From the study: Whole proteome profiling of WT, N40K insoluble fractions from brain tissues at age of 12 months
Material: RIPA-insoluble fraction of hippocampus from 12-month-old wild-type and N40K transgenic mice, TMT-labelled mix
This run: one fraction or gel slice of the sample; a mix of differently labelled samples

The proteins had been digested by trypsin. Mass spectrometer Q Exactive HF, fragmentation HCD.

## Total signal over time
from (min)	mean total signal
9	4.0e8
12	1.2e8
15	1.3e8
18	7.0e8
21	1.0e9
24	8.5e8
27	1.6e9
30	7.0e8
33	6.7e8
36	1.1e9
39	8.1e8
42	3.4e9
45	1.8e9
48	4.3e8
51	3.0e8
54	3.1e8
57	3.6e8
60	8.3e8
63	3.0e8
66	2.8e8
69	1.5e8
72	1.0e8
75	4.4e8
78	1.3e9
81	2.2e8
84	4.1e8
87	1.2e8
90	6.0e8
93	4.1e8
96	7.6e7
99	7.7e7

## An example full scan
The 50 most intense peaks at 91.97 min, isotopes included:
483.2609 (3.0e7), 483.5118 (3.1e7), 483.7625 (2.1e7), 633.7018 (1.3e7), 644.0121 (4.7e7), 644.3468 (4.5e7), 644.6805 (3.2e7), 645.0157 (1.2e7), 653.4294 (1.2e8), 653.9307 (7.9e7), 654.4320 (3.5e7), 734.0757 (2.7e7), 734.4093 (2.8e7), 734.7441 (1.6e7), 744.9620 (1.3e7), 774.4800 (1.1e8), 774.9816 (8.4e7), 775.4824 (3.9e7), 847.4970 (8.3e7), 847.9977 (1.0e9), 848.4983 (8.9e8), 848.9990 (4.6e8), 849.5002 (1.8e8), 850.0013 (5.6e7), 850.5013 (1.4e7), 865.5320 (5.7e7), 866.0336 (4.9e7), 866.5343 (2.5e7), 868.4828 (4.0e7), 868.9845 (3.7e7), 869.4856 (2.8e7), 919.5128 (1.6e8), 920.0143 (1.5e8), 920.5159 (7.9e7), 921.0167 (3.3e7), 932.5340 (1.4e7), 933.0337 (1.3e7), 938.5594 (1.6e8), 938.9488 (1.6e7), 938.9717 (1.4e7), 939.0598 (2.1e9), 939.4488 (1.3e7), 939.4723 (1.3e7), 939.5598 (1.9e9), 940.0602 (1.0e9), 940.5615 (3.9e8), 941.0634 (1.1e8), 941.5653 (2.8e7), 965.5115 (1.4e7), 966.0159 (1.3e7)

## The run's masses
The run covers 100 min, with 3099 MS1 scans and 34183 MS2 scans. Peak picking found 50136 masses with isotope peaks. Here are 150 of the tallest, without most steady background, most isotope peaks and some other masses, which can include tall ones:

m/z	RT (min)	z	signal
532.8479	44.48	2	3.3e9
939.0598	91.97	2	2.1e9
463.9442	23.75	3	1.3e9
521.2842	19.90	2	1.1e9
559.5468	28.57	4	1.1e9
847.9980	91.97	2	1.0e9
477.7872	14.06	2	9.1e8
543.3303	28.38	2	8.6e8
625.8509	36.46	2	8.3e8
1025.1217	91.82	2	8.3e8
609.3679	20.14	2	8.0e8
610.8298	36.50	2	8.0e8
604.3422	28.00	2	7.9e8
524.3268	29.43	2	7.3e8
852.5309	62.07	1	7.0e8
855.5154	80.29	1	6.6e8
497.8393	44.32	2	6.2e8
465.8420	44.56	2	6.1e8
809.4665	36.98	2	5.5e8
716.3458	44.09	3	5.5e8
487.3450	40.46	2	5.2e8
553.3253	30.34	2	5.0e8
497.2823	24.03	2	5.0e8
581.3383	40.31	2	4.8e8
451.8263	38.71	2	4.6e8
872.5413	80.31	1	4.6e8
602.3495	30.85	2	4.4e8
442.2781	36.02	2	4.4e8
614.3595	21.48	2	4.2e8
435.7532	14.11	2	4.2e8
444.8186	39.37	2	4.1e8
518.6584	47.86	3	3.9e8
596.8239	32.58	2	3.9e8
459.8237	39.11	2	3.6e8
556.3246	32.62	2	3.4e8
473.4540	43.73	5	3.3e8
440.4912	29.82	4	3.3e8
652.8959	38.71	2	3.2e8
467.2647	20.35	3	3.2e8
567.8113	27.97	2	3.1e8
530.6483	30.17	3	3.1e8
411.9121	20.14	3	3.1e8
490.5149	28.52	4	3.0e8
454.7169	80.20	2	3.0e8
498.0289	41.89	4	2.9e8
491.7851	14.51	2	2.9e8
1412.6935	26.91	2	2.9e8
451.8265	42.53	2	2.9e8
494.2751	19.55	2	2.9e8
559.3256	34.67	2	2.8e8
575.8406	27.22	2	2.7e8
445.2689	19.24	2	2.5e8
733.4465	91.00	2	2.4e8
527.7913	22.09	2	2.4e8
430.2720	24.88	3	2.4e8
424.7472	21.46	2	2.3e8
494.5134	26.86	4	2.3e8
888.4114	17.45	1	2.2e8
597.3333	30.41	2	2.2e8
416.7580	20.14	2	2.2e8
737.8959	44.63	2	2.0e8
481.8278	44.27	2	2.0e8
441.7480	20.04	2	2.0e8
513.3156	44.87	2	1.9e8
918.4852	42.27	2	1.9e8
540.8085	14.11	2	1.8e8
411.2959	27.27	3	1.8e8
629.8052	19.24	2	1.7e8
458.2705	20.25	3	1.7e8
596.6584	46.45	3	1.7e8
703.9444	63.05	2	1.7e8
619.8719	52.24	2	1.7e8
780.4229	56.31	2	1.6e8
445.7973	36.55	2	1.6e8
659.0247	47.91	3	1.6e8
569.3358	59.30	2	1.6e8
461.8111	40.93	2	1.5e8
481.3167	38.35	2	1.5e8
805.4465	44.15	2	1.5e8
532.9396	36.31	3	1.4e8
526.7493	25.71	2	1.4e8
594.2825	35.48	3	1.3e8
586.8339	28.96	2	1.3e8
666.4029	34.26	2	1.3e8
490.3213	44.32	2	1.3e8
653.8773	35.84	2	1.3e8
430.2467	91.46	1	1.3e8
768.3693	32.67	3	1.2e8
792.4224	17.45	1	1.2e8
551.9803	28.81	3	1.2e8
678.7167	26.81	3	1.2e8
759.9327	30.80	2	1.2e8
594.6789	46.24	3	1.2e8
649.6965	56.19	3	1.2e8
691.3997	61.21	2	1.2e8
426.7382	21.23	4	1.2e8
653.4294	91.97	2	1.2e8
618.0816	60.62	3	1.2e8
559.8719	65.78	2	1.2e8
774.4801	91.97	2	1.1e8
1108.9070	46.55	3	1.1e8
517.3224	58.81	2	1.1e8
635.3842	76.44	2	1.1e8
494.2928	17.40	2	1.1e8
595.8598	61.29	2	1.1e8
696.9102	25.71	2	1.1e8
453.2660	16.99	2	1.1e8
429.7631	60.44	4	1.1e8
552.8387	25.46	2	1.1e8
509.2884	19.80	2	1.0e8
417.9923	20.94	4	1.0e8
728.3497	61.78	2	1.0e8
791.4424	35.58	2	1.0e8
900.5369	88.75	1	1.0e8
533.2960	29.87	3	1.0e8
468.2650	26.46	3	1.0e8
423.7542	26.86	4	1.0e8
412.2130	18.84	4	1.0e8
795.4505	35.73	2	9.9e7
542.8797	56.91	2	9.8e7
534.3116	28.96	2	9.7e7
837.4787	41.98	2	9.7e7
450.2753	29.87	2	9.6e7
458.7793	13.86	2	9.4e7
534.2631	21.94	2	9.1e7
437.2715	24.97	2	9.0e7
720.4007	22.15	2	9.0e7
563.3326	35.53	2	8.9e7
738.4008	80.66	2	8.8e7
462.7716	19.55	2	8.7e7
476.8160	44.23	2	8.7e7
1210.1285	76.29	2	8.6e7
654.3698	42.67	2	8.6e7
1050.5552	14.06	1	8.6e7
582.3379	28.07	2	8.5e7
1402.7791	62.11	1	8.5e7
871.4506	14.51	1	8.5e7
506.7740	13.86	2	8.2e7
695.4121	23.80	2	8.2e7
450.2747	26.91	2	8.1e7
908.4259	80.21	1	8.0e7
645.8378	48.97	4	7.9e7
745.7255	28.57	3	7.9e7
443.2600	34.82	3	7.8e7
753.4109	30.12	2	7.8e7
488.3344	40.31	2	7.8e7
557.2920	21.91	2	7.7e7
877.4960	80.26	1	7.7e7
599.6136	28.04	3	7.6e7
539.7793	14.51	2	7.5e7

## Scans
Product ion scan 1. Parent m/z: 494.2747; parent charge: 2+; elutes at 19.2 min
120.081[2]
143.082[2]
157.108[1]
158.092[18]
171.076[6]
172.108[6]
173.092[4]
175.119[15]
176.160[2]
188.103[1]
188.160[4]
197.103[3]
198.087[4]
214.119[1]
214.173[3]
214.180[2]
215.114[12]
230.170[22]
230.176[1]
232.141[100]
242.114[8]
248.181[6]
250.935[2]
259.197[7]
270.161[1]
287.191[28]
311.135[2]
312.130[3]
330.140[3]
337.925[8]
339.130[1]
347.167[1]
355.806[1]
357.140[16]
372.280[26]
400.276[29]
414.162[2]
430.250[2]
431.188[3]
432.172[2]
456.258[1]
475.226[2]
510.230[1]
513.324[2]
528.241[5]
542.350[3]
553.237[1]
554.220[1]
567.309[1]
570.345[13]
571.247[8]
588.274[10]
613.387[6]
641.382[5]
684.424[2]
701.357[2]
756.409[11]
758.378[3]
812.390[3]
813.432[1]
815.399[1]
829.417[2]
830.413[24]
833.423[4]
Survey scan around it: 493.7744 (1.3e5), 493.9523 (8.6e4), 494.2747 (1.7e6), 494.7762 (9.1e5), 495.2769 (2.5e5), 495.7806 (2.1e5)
Annotation: {"y1": 175.119, "y2": 232.141, "y3": 347.167, "y5": 475.226, "y6": 588.274, "y7": 701.357, "b1": 287.191, "b2": 400.276, "b3": 513.324, "b4": 570.345, "b5": 641.382, "b6": 756.409, "b7": 813.432, "y1-H2O": 157.108, "y1-NH3": 158.092, "y2-NH3": 215.114, "y3-NH3": 330.140, "y6-NH3": 571.247, "a1": 259.197, "a2": 372.280, "a4": 542.350, "a5": 613.387, "int. P[Oxidation]G-CO": 143.082, "int. P[Oxidation]G": 171.076, "int. P[Oxidation]GA": 242.114, "int. P[Oxidation]GAD": 357.140, "int. P[Oxidation]GADG": 414.162, "cleaved tag": 230.170}
Best candidate: [TMT6plex]-GLP[Oxidation]GADGR
Estimated confidence: high

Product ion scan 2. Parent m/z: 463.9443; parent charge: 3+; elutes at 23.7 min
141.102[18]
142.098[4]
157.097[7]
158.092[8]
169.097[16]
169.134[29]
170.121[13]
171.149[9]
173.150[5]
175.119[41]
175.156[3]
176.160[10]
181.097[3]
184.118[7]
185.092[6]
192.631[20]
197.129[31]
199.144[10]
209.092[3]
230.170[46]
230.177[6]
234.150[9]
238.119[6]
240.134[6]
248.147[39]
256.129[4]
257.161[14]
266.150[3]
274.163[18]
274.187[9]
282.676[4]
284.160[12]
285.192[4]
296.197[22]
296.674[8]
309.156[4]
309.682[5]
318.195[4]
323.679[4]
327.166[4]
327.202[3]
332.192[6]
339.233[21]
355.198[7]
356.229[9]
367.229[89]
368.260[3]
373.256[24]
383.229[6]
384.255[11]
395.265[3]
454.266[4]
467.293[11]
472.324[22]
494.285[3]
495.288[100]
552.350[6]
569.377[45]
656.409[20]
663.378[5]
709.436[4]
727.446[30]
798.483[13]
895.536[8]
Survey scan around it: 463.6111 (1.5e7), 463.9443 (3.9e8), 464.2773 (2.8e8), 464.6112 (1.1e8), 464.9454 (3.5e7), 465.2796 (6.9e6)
Annotation: {"y1": 175.119, "y2": 274.187, "y3": 373.256, "y4": 472.324, "y5": 569.377, "y5(2+)": 285.192, "y6": 656.409, "y7": 727.446, "y8": 798.483, "y9": 895.536, "b1": 367.229, "b1(2+)": 184.118, "b2": 495.288, "b2(2+)": 248.147, "b3(2+)": 296.674, "b4": 663.378, "b4(2+)": 332.192, "y1-NH3": 158.092, "y2-NH3": 257.161, "y3-NH3": 356.229, "y5-NH3": 552.350, "y7-H2O": 709.436, "b4-NH3(2+)": 323.679, "a1": 339.233, "a2": 467.293, "int. PA-CO": 141.102, "int. SP-CO": 157.097, "int. PA": 169.097, "int. PV-CO": 169.134, "int. VV-CO": 171.149, "int. SP": 185.092, "int. PV": 197.129, "int. VV": 199.144, "int. ASP-H2O": 238.119, "int. PAA": 240.134, "int. ASP": 256.129, "int. SPV-H2O": 266.150, "int. SPV": 284.160, "int. PVV": 296.197, "int. PAAS": 327.166, "int. ASPV": 355.198, "int. SPVV": 383.229, "int. PVVV": 395.265, "cleaved tag": 230.170}
Best candidate: [TMT6plex]-HQPAASPVVVR
Estimated confidence: very high

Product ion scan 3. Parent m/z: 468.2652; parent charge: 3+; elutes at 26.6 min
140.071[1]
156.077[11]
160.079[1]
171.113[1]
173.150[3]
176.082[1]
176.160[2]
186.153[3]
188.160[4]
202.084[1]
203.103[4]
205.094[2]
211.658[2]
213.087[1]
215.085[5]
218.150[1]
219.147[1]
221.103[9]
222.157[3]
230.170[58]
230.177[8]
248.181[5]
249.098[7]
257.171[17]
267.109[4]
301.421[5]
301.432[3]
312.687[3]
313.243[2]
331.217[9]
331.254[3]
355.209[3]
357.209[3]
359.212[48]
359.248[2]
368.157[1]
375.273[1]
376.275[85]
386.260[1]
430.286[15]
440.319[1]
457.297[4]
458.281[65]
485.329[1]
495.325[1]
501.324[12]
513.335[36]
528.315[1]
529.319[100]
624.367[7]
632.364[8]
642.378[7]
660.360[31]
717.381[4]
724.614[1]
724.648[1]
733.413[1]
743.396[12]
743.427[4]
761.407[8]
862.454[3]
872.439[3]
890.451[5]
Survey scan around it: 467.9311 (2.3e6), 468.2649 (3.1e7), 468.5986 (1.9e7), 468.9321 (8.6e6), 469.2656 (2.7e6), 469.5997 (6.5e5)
Annotation: {"y1": 376.275, "y2": 513.335, "y2(2+)": 257.171, "y3": 642.378, "y4": 743.427, "b1": 359.212, "b2": 458.281, "b3": 529.319, "b4": 660.360, "b5": 761.407, "b6": 890.451, "y1-NH3": 359.248, "y2-H2O": 495.325, "y3-H2O": 624.367, "y3-H2O(2+)": 312.687, "b5-H2O": 743.396, "b6-H2O": 872.439, "a1": 331.217, "a2": 430.286, "a3": 501.324, "a4": 632.364, "a5": 733.413, "a6": 862.454, "int. VA": 171.113, "int. EH-H2O": 249.098, "int. EH": 267.109, "int. TEH": 368.157, "cleaved tag": 230.170}
Best candidate: [TMT6plex]-EVAMTEHK[TMT6plex]
Estimated confidence: very high

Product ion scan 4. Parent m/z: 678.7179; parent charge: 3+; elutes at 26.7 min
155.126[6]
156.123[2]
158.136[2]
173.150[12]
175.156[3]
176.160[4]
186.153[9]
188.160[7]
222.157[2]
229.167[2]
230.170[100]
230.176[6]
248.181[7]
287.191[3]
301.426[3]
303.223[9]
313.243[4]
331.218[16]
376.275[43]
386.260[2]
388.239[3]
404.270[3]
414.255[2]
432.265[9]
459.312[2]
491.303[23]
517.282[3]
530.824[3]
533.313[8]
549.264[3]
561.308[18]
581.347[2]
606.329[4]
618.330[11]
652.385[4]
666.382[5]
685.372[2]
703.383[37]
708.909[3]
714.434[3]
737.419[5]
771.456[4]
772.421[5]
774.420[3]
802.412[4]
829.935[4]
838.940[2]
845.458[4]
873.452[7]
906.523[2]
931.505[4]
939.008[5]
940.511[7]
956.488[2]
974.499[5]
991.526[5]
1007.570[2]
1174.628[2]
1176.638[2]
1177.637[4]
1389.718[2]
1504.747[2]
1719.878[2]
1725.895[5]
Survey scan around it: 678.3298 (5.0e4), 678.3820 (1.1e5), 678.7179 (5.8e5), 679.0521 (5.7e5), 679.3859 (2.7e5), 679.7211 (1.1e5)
Annotation: {"y1": 376.275, "y2": 491.303, "y3": 606.329, "y4": 703.383, "y5(2+)": 530.824, "y6(2+)": 581.347, "y9(2+)": 708.909, "y10(2+)": 737.419, "b1": 331.218, "b2": 432.265, "b3": 561.308, "b4": 618.330, "b6": 802.412, "b7": 873.452, "b8": 974.499, "b9(2+)": 666.382, "b11(2+)": 772.421, "b12(2+)": 829.935, "y4-H2O": 685.372, "b2-H2O": 414.255, "b8-H2O": 956.488, "a1": 303.223, "a2": 404.270, "a3": 533.313, "a6": 774.420, "a7": 845.458, "int. TK[TMT6plex]": 459.312, "int. PSATK[TMT6plex]": 714.434, "cleaved tag": 230.170}
Best candidate: [TMT6plex]-TTEGPSATK[TMT6plex]PDDK[TMT6plex]
Estimated confidence: very high

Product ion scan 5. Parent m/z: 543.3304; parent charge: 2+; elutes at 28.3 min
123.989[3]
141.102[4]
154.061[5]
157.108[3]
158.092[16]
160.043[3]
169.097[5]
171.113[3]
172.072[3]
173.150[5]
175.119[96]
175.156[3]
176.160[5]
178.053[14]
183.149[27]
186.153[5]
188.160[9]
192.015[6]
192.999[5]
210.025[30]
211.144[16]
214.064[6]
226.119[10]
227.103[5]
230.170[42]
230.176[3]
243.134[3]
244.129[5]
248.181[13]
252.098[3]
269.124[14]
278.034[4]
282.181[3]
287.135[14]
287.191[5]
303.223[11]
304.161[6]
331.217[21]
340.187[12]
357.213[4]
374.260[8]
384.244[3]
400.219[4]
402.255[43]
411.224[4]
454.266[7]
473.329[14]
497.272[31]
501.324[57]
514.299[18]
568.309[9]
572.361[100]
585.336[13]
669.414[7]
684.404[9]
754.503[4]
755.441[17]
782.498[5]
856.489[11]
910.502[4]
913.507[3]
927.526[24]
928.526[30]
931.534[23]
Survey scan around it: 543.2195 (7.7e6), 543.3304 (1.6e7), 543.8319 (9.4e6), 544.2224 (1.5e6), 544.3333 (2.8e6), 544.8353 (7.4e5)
Annotation: {"y1": 175.119, "y2": 304.161, "y4": 514.299, "y5": 585.336, "y6": 684.404, "y7": 755.441, "b1": 331.217, "b2": 402.255, "b3": 501.324, "b4": 572.361, "b5": 669.414, "b6": 782.498, "y1-H2O": 157.108, "y1-NH3": 158.092, "y2-NH3": 287.135, "y3-NH3": 400.219, "y4-NH3": 497.272, "y5-NH3": 568.309, "b2-H2O": 384.244, "a1": 303.223, "a2": 374.260, "a3": 473.329, "a6": 754.503, "int. AP-CO": 141.102, "int. AP": 169.097, "int. AV": 171.113, "int. PI-CO": 183.149, "int. PI": 211.144, "int. IE": 243.134, "int. API": 282.181, "int. PIE": 340.187, "int. APIE": 411.224, "cleaved tag": 230.170}
Best candidate: [TMT6plex]-TAVAPIER
Estimated confidence: very high

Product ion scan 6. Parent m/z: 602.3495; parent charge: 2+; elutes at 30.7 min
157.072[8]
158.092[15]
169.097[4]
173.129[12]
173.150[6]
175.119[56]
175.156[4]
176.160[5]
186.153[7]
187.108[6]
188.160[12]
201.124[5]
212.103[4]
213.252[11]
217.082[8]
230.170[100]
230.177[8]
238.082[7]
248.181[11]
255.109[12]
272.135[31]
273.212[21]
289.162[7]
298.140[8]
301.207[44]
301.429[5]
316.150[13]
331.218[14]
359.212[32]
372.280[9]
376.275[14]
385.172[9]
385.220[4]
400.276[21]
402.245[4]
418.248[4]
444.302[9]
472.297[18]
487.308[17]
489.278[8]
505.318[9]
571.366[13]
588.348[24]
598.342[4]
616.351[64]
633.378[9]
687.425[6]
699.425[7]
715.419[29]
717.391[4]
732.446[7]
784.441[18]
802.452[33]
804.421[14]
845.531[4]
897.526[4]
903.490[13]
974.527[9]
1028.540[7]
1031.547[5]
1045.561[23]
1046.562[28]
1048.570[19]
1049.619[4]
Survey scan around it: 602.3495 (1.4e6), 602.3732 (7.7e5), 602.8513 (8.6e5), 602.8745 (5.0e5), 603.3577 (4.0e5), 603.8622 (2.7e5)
Annotation: {"y1": 175.119, "y2": 289.162, "y3": 402.245, "y4": 489.278, "y5": 588.348, "y6": 717.391, "y7": 804.421, "y8": 903.490, "b1": 301.207, "b2": 400.276, "b3": 487.308, "b4": 616.351, "b5": 715.419, "b6": 802.452, "y1-NH3": 158.092, "y2-NH3": 272.135, "y3-NH3": 385.220, "b4-H2O": 598.342, "b6-H2O": 784.441, "b7-H2O": 897.526, "a1": 273.212, "a2": 372.280, "a5": 687.425, "int. VS-H2O": 169.097, "int. SI-CO": 173.129, "int. VS": 187.108, "int. SI": 201.124, "int. SE": 217.082, "int. VSE-H2O": 298.140, "int. VSE": 316.150, "cleaved tag": 230.170}
Best candidate: [TMT6plex]-AVSEVSINR
Estimated confidence: very high

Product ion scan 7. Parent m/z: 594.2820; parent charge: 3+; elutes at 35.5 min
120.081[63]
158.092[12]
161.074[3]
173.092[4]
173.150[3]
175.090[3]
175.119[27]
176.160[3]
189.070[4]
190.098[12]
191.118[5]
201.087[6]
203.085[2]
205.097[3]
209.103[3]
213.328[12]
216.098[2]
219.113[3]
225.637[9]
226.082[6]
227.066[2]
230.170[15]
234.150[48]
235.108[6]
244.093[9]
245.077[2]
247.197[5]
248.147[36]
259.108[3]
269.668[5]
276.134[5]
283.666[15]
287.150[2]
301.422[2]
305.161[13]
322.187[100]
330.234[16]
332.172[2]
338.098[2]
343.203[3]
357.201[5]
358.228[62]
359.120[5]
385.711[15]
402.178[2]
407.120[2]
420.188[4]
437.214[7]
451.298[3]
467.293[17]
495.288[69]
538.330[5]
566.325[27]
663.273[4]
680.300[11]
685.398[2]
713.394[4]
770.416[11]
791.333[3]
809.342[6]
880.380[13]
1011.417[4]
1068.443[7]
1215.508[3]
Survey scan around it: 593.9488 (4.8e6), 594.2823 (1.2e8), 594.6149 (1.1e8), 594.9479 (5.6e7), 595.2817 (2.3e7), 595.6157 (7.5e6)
Annotation: {"y1": 175.119, "y2": 322.187, "y3": 437.214, "y3(2+)": 219.113, "y5": 680.300, "y6": 809.342, "y7": 880.380, "y8": 1011.417, "y9": 1068.443, "y10": 1215.508, "b1": 358.228, "b2": 495.288, "b2(2+)": 248.147, "b3": 566.325, "b3(2+)": 283.666, "b4": 713.394, "b4(2+)": 357.201, "b5": 770.416, "b5(2+)": 385.711, "y1-NH3": 158.092, "y2-NH3": 305.161, "y3-NH3": 420.188, "y5-NH3": 663.273, "y6-H2O": 791.333, "a1": 330.234, "a2": 467.293, "a3": 538.330, "a4": 685.398, "int. GM-CO": 161.074, "int. AE-CO": 173.092, "int. MA-CO": 175.090, "int. GM": 189.070, "int. AE": 201.087, "int. MA": 203.085, "int. FG": 205.097, "int. HA": 209.103, "int. EN-CO": 216.098, "int. EN-H2O": 226.082, "int. ED-H2O": 227.066, "int. EN": 244.093, "int. ED": 245.077, "int. AFG": 276.134, "int. NED": 359.120, "imm(F)": 120.081, "cleaved tag": 230.170}
Best candidate: [TMT6plex]-QHAFGMAENEDFR
Estimated confidence: very high

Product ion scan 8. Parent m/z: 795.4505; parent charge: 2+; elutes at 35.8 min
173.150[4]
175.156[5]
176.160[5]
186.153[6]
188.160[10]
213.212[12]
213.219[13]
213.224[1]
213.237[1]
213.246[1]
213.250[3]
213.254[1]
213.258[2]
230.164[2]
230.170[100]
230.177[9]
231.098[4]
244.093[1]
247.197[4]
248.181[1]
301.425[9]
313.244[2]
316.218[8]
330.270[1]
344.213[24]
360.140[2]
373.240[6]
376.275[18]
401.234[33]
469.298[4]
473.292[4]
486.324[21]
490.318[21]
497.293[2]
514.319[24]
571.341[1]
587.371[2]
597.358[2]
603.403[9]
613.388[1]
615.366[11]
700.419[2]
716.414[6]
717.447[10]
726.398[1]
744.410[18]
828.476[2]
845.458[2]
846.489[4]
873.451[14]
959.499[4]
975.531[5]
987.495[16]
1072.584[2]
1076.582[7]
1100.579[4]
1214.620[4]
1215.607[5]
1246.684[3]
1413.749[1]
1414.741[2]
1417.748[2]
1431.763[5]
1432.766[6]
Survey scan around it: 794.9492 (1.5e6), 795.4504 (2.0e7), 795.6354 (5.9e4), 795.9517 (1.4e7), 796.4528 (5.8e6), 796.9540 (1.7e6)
Annotation: {"y1": 376.275, "y2": 490.318, "y3": 603.403, "y4": 717.447, "y5": 846.489, "y6": 975.531, "y7": 1076.582, "y9": 1246.684, "b1": 344.213, "b2": 401.234, "b3": 514.319, "b4": 615.366, "b5": 744.410, "b6": 873.451, "b7": 987.495, "b8": 1100.579, "b9": 1214.620, "y2-NH3": 473.292, "y4-NH3": 700.419, "y5-H2O": 828.476, "b3-NH3": 497.293, "b4-H2O": 597.358, "b5-H2O": 726.398, "a1": 316.218, "a2": 373.240, "a3": 486.324, "a4": 587.371, "a5": 716.414, "a6": 845.458, "a7": 959.499, "a8": 1072.584, "int. TE": 231.098, "int. EN": 244.093, "int. TEE": 360.140, "cleaved tag": 230.170}
Best candidate: [TMT6plex]-NGITEENLNK[TMT6plex]
Estimated confidence: very high

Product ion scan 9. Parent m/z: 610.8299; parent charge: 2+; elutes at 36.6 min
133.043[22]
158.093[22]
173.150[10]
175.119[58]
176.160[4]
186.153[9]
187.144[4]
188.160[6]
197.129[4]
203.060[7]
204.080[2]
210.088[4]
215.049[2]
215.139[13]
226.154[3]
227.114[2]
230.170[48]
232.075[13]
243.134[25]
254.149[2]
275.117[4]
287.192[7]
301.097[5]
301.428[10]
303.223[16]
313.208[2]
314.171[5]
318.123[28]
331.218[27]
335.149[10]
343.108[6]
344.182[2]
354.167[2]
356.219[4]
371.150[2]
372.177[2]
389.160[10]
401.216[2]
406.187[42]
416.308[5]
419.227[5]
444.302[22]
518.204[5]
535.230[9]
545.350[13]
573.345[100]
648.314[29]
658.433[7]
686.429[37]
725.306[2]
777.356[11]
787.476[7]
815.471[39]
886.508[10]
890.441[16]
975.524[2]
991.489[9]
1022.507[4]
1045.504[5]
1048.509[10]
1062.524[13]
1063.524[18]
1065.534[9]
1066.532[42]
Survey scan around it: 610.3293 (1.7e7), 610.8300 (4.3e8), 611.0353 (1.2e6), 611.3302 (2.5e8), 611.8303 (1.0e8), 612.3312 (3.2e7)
Annotation: {"y1": 175.119, "y2": 335.149, "y3": 406.187, "y4": 535.230, "y5": 648.314, "y6": 777.356, "y7": 890.441, "b1": 331.218, "b2": 444.302, "b3": 573.345, "b4": 686.429, "b5": 815.471, "b6": 886.508, "y1-NH3": 158.093, "y2-NH3": 318.123, "y3-NH3": 389.160, "y4-NH3": 518.204, "a1": 303.223, "a2": 416.308, "a3": 545.350, "a4": 658.433, "a5": 787.476, "int. AC[Carbamidomethyl]-CO": 204.080, "int. LE-CO": 215.139, "int. AC[Carbamidomethyl]": 232.075, "int. LE": 243.134, "int. IEA": 314.171, "int. EIE-H2O": 354.167, "int. LEI": 356.219, "int. EIE": 372.177, "imm(C(cam))": 133.043, "cleaved tag": 230.170}
Best candidate: [TMT6plex]-TLEIEAC[Carbamidomethyl]R
Estimated confidence: very high

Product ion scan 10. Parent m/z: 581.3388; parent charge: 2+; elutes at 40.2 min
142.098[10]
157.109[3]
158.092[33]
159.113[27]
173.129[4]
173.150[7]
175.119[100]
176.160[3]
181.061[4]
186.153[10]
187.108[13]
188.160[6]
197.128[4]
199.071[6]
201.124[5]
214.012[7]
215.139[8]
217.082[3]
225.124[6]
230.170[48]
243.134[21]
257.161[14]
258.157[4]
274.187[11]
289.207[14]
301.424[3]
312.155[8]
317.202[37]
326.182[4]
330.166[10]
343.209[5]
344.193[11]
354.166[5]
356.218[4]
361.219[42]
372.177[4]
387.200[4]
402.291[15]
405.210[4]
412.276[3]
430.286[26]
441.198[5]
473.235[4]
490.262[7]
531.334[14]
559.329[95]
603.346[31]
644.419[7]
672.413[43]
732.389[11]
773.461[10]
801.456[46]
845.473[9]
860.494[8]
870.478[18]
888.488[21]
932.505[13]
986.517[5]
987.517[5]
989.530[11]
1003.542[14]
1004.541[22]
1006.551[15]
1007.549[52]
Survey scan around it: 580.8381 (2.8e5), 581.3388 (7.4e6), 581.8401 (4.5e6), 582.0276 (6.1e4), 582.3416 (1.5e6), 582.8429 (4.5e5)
Annotation: {"y1": 175.119, "y2": 274.187, "y3": 361.219, "y4": 490.262, "y5": 603.346, "y6": 732.389, "y7": 845.473, "b1": 317.202, "b2": 430.286, "b3": 559.329, "b4": 672.413, "b5": 801.456, "b6": 888.488, "y1-H2O": 157.109, "y1-NH3": 158.092, "y2-NH3": 257.161, "y3-H2O": 343.209, "y3-NH3": 344.193, "y4-NH3": 473.235, "b2-H2O": 412.276, "b6-H2O": 870.478, "a1": 289.207, "a2": 402.291, "a3": 531.334, "a4": 644.419, "a5": 773.461, "a6": 860.494, "int. SV-CO": 159.113, "int. SV": 187.108, "int. ES-H2O": 199.071, "int. IE-CO": 215.139, "int. ES": 217.082, "int. IE-H2O": 225.124, "int. IE": 243.134, "int. LES-H2O": 312.155, "int. LES": 330.166, "int. ELE-H2O": 354.166, "int. IEL": 356.218, "int. ELE": 372.177, "cleaved tag": 230.170}
Best candidate: [TMT6plex]-SIELESVR
Estimated confidence: very high

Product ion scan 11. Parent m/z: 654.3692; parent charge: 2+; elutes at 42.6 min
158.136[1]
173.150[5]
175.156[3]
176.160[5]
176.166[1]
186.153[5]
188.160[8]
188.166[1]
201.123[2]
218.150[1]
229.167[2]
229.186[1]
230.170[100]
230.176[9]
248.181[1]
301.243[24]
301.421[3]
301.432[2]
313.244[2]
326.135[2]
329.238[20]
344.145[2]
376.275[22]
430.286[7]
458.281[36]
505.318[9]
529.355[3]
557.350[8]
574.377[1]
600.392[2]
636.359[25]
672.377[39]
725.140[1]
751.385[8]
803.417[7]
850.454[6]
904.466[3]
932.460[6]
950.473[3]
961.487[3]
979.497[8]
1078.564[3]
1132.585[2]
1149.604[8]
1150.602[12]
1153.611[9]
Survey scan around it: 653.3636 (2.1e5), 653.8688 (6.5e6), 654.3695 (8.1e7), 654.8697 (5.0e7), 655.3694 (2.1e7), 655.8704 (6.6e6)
Annotation: {"y1": 376.275, "y2": 505.318, "y3": 636.359, "y4": 751.385, "y5": 850.454, "y6": 979.497, "b1": 329.238, "b2": 458.281, "b3": 557.350, "b4": 672.377, "b5": 803.417, "b6": 932.460, "y6-H2O": 961.487, "a1": 301.243, "a2": 430.286, "a3": 529.355, "a6": 904.466, "int. EVD-H2O": 326.135, "int. EVD": 344.145, "cleaved tag": 230.170}
Best candidate: [TMT6plex]-VEVDMEK[TMT6plex]
Estimated confidence: very high

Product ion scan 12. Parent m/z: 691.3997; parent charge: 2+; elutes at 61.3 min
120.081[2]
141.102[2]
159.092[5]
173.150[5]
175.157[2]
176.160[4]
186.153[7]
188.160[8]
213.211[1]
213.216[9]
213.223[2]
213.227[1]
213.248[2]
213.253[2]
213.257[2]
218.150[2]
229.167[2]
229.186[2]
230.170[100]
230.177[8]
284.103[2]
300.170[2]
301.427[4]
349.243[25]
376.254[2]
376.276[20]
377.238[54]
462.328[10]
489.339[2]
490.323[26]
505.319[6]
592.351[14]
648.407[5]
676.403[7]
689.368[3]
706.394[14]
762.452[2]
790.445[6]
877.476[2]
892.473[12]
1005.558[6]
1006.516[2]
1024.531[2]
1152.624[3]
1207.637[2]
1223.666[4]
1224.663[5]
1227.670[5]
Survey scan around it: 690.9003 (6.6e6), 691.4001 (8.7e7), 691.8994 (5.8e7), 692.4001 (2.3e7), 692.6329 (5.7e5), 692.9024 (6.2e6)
Annotation: {"y1": 376.276, "y2": 505.319, "y3": 592.351, "y4": 706.394, "y5": 892.473, "y6": 1005.558, "b1": 377.238, "b2": 490.323, "b3": 676.403, "b4": 790.445, "b5": 877.476, "b6": 1006.516, "y4-NH3": 689.368, "a1": 349.243, "a2": 462.328, "a3": 648.407, "a4": 762.452, "int. IW": 300.170, "imm(F)": 120.081, "imm(W)": 159.092, "cleaved tag": 230.170}
Best candidate: [TMT6plex]-FIWNSEK[TMT6plex]
Estimated confidence: very high

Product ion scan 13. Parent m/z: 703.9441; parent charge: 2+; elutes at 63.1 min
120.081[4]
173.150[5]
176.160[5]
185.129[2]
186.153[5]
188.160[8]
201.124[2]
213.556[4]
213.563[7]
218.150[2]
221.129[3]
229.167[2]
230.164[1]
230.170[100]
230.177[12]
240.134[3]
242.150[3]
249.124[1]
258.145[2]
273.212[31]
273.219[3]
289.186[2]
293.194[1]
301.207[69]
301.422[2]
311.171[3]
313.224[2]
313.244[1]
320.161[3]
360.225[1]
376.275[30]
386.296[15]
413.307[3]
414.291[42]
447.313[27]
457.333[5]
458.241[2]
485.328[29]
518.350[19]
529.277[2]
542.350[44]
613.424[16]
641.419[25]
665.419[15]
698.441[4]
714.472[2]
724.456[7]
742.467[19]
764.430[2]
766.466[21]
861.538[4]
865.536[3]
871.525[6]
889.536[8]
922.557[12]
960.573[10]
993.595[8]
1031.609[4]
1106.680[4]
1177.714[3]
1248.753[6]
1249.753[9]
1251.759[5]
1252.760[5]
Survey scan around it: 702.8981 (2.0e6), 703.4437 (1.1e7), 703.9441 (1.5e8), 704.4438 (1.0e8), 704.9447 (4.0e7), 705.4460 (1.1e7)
Annotation: {"y1": 376.275, "y2": 447.313, "y3": 518.350, "y4": 665.419, "y5": 766.466, "y6": 865.536, "y7": 922.557, "y8": 993.595, "y9": 1106.680, "b1": 301.207, "b2": 414.291, "b3": 485.328, "b4": 542.350, "b5": 641.419, "b6": 742.467, "b7": 889.536, "b8": 960.573, "b9": 1031.609, "b6-H2O": 724.456, "b7-H2O": 871.525, "a1": 273.212, "a2": 386.296, "a3": 457.333, "a5": 613.424, "a6": 714.472, "a7": 861.538, "int. LA": 185.129, "int. VT": 201.124, "int. TF-CO": 221.129, "int. GVT-H2O": 240.134, "int. LAG": 242.150, "int. TF": 249.124, "int. GVT": 258.145, "int. TFA": 320.161, "imm(F)": 120.081, "cleaved tag": 230.170}
Best candidate: [TMT6plex]-ALAGVTFAAK[TMT6plex]
Estimated confidence: very high

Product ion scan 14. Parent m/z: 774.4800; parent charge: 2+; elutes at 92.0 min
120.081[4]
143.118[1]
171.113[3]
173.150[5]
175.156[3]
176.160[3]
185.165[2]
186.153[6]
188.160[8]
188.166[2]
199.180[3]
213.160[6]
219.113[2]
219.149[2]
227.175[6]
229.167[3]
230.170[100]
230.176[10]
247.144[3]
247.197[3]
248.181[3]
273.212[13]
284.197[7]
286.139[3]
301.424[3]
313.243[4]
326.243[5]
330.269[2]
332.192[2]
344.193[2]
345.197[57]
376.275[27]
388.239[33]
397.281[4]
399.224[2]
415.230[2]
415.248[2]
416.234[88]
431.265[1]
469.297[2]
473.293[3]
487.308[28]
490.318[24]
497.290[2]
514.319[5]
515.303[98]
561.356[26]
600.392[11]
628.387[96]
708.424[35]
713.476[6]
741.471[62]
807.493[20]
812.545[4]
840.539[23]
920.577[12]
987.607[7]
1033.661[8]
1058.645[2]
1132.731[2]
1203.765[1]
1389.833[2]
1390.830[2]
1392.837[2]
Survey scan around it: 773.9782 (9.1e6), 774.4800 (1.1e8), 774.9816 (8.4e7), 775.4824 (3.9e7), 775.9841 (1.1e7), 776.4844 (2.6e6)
Annotation: {"y1": 376.275, "y2": 490.318, "y3": 561.356, "y4": 708.424, "y5": 807.493, "y6": 920.577, "y7": 1033.661, "y8": 1132.731, "y9": 1203.765, "b1": 345.197, "b2": 416.234, "b3": 515.303, "b4": 628.387, "b5": 741.471, "b6": 840.539, "b7": 987.607, "b8": 1058.645, "y2-NH3": 473.293, "b3-H2O": 497.290, "a2": 388.239, "a3": 487.308, "a4": 600.392, "a5": 713.476, "a6": 812.545, "int. AV-CO": 143.118, "int. AV": 171.113, "int. VL-CO": 185.165, "int. LL-CO": 199.180, "int. VL": 213.160, "int. FA": 219.113, "int. VF-CO": 219.149, "int. LL": 227.175, "int. VF": 247.144, "int. AVL": 284.197, "int. VLL": 326.243, "int. AVLL": 397.281, "int. LVFA": 431.265, "imm(F)": 120.081, "cleaved tag": 230.170}
Best candidate: [TMT6plex]-DAVLLVFANK[TMT6plex]
Estimated confidence: very high

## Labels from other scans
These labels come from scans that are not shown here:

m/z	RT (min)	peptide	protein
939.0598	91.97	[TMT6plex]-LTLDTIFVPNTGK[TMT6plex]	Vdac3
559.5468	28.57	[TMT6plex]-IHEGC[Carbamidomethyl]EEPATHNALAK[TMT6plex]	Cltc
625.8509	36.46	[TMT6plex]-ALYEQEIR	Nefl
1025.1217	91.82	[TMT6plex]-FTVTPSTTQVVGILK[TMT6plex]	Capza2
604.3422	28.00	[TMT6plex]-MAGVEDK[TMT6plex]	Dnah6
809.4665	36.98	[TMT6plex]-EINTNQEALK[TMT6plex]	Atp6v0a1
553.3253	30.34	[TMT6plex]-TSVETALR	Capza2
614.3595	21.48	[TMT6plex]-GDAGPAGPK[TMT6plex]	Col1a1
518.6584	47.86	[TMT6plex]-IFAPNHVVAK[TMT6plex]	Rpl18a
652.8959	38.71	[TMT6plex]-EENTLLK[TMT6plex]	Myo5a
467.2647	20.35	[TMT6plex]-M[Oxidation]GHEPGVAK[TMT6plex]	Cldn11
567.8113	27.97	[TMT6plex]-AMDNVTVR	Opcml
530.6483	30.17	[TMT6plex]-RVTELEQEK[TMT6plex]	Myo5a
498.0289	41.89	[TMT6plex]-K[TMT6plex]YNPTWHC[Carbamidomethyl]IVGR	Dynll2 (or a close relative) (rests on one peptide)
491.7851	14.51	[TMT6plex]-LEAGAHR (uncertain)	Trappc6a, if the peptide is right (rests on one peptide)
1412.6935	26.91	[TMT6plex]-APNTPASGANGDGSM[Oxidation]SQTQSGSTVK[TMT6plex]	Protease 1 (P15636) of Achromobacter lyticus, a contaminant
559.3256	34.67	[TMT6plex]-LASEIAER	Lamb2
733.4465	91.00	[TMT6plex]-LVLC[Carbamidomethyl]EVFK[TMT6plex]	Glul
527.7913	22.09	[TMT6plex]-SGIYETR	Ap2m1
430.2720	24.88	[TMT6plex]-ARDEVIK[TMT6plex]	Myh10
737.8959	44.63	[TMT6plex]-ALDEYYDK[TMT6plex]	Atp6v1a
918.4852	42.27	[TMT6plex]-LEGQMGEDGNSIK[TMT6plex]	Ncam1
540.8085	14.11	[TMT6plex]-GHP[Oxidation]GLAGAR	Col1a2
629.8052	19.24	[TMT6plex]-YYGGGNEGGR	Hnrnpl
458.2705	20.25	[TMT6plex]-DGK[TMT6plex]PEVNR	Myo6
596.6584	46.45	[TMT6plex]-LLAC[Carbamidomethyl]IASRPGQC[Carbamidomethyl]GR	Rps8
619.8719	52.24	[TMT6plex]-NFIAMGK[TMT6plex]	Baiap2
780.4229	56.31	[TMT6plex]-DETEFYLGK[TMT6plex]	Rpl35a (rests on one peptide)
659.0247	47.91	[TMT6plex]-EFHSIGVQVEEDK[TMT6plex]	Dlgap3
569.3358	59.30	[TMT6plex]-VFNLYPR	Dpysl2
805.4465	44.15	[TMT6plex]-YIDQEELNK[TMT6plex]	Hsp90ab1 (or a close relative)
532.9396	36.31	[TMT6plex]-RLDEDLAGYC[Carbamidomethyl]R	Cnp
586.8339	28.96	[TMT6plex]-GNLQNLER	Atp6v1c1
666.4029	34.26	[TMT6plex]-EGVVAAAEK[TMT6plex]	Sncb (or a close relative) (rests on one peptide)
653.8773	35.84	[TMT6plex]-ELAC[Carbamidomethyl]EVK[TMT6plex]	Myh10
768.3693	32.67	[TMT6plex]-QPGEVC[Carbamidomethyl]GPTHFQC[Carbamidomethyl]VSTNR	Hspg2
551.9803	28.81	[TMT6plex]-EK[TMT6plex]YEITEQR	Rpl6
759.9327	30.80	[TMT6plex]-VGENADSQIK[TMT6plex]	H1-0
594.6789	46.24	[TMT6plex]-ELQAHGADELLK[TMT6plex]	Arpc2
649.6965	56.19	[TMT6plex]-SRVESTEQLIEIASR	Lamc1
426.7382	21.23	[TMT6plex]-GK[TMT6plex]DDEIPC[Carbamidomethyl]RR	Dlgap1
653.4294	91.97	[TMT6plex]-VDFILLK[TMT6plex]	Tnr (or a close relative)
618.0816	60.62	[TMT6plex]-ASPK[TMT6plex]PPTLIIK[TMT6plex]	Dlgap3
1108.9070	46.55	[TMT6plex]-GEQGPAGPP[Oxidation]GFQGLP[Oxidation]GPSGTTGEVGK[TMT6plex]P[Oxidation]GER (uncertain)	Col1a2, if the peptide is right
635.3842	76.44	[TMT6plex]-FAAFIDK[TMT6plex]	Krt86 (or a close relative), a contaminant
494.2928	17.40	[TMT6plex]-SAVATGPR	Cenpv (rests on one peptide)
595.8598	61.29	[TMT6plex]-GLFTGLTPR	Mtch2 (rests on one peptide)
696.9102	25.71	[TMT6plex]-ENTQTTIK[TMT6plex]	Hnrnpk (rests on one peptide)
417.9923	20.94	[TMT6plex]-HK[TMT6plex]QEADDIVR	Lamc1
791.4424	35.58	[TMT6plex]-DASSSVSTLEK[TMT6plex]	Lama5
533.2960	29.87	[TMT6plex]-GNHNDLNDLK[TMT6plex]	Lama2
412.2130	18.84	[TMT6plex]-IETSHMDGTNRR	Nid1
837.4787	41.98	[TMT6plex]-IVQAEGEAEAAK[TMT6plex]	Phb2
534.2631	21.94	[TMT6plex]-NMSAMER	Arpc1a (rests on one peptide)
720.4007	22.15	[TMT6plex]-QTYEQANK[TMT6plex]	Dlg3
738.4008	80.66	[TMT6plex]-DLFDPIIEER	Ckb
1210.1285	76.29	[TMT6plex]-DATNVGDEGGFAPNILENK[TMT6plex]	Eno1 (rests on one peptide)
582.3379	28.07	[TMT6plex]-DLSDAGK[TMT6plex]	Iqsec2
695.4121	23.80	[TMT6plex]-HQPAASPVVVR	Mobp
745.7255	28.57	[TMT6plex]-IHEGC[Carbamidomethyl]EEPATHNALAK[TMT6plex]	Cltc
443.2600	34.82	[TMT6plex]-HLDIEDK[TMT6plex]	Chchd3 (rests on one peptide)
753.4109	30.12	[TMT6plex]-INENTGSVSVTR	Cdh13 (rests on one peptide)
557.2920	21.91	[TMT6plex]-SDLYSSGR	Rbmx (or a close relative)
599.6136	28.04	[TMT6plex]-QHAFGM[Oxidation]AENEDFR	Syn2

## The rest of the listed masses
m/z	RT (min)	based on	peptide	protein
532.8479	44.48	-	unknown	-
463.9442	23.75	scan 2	[TMT6plex]-HQPAASPVVVR	Mobp
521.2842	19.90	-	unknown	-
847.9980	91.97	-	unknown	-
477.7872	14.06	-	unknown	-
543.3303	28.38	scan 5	[TMT6plex]-TAVAPIER	Slc25a5 (or a close relative)
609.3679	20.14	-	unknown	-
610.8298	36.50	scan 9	[TMT6plex]-TLEIEAC[Carbamidomethyl]R	Nefl
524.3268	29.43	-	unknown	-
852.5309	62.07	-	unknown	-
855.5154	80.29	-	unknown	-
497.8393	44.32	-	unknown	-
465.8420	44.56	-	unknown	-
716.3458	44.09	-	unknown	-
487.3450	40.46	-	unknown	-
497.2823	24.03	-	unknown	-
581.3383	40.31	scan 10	[TMT6plex]-SIELESVR	Nefm
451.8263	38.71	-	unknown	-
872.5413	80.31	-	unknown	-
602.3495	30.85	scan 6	[TMT6plex]-AVSEVSINR	Dlgap1
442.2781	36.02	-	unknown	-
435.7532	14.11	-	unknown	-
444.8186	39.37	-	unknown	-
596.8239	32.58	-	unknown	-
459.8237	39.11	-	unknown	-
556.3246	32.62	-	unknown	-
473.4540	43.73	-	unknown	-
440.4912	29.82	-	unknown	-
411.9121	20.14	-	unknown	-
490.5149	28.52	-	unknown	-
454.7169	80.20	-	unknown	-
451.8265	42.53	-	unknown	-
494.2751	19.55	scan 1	[TMT6plex]-GLP[Oxidation]GADGR	Col1a2
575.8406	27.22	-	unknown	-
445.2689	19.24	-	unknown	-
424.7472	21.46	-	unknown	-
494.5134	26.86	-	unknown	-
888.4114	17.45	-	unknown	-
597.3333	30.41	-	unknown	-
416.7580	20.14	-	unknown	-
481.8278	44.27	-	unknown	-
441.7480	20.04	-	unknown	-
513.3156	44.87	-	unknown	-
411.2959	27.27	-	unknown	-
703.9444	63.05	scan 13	[TMT6plex]-ALAGVTFAAK[TMT6plex]	Baiap2
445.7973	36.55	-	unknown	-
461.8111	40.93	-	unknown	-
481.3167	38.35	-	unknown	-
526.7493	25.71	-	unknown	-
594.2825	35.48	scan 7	[TMT6plex]-QHAFGMAENEDFR	Syn2
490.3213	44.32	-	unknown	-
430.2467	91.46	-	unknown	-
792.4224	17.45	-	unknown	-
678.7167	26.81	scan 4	[TMT6plex]-TTEGPSATK[TMT6plex]PDDK[TMT6plex]	Map6
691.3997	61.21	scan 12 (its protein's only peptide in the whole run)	[TMT6plex]-FIWNSEK[TMT6plex]	Atp1b1 (rests on one peptide)
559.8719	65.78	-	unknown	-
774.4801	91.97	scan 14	[TMT6plex]-DAVLLVFANK[TMT6plex]	Arf1 (or a close relative)
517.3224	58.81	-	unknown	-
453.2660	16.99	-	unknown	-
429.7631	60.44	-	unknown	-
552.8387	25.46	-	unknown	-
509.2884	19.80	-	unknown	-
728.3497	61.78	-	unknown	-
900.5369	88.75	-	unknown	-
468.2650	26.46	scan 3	[TMT6plex]-EVAMTEHK[TMT6plex]	Atp1a3
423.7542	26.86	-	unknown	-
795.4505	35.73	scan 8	[TMT6plex]-NGITEENLNK[TMT6plex]	Stxbp1
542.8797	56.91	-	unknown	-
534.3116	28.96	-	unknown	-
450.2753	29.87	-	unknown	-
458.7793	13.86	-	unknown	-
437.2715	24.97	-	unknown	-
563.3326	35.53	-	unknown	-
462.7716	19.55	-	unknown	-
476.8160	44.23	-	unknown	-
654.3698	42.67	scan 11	[TMT6plex]-VEVDMEK[TMT6plex]	Nsf (or a close relative)
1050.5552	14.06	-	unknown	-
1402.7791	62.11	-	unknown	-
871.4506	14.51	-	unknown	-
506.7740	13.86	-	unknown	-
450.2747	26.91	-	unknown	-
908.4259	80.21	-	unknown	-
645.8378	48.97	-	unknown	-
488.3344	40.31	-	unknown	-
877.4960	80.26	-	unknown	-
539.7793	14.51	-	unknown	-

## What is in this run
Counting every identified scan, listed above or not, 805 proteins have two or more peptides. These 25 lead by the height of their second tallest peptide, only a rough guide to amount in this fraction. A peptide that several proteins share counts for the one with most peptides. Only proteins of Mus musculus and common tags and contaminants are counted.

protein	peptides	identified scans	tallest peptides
Neurofilament light polypeptide (Nefl, P08551)	9	22	8.3e8 8.0e8 3.1e6
F-actin-capping protein subunit alpha-2 (Capza2, P47754)	4	19	8.3e8 5.0e8 1.2e7
Unconventional myosin-Va (Myo5a, Q99104)	11	20	3.2e8 3.1e8 5.7e6
Collagen alpha-2(I) chain (Col1a2, Q01149)	9	14	2.9e8 1.8e8 1.1e8
BAR/IMD domain-containing adapter protein 2 (Baiap2, Q8BKX1)	8	42	1.7e8 1.7e8 7.1e6
Myosin-10 (Myh10, Q61879)	12	31	2.4e8 1.3e8 3.0e7
Clathrin heavy chain 1 (Cltc, Q68FD5)	28	93	1.1e9 1.2e8 7.3e7
Disks large-associated protein 3 (Dlgap3, Q6PFD5)	6	26	1.6e8 1.2e8 1.5e7
Disks large-associated protein 1 (Dlgap1, Q9D415)	5	14	4.4e8 1.2e8 9.8e6
Laminin subunit gamma-1 (Lamc1, P02468)	8	27	1.2e8 1.0e8 1.6e7
SH3 and multiple ankyrin repeat domains protein 3 (Shank3, Q4ACU6)	6	10	1.6e8 6.2e7 4.1e7
Basement membrane-specific heparan sulfate proteoglycan core protein (Hspg2, E9PZ16)	16	36	1.2e8 6.1e7 6.7e6
Protein phosphatase 3 catalytic subunit alpha (Ppp3ca, P63328)	2	8	1.0e8 5.9e7
Neurofilament medium polypeptide (Nefm, P08553)	10	40	4.8e8 5.0e7 7.6e6
Myelin-associated oligodendrocyte basic protein (Mobp, Q9D2P8)	6	21	1.3e9 4.6e7 2.1e7
V-type proton ATPase catalytic subunit A (Atp6v1a, P50516)	3	7	2.0e8 4.5e7 5.6e5
Large ribosomal subunit protein uL30 (Rpl7, P14148)	6	14	6.8e7 4.4e7 1.7e7
Myosin-9 (Myh9, Q8VDD5)	10	38	6.7e7 4.2e7 9.6e6
Collagen alpha-1(I) chain (Col1a1, P11087)	8	19	4.2e8 4.2e7 1.5e7
IQ motif and SEC7 domain-containing protein 1 (Iqsec1, Q8R0S2)	5	14	4.3e7 4.1e7 3.0e7
ADP/ATP translocase 2 (Slc25a5, P51881)	3	6	8.6e8 4.1e7 7.5e6
Sodium/potassium-transporting ATPase subunit alpha-3 (Atp1a3, Q6PIC6)	6	19	1.0e8 4.0e7 8.6e6
Tubulin beta-4A chain (Tubb4a, Q9D6F9)	9	104	5.5e8 3.9e7 5.2e5
Heterogeneous nuclear ribonucleoprotein L (Hnrnpl, Q8R081)	3	23	1.7e8 3.9e7 1.1e6
Glutamate receptor ionotropic, NMDA 1 (Grin1, P35438)	6	9	7.0e7 3.9e7 3.0e7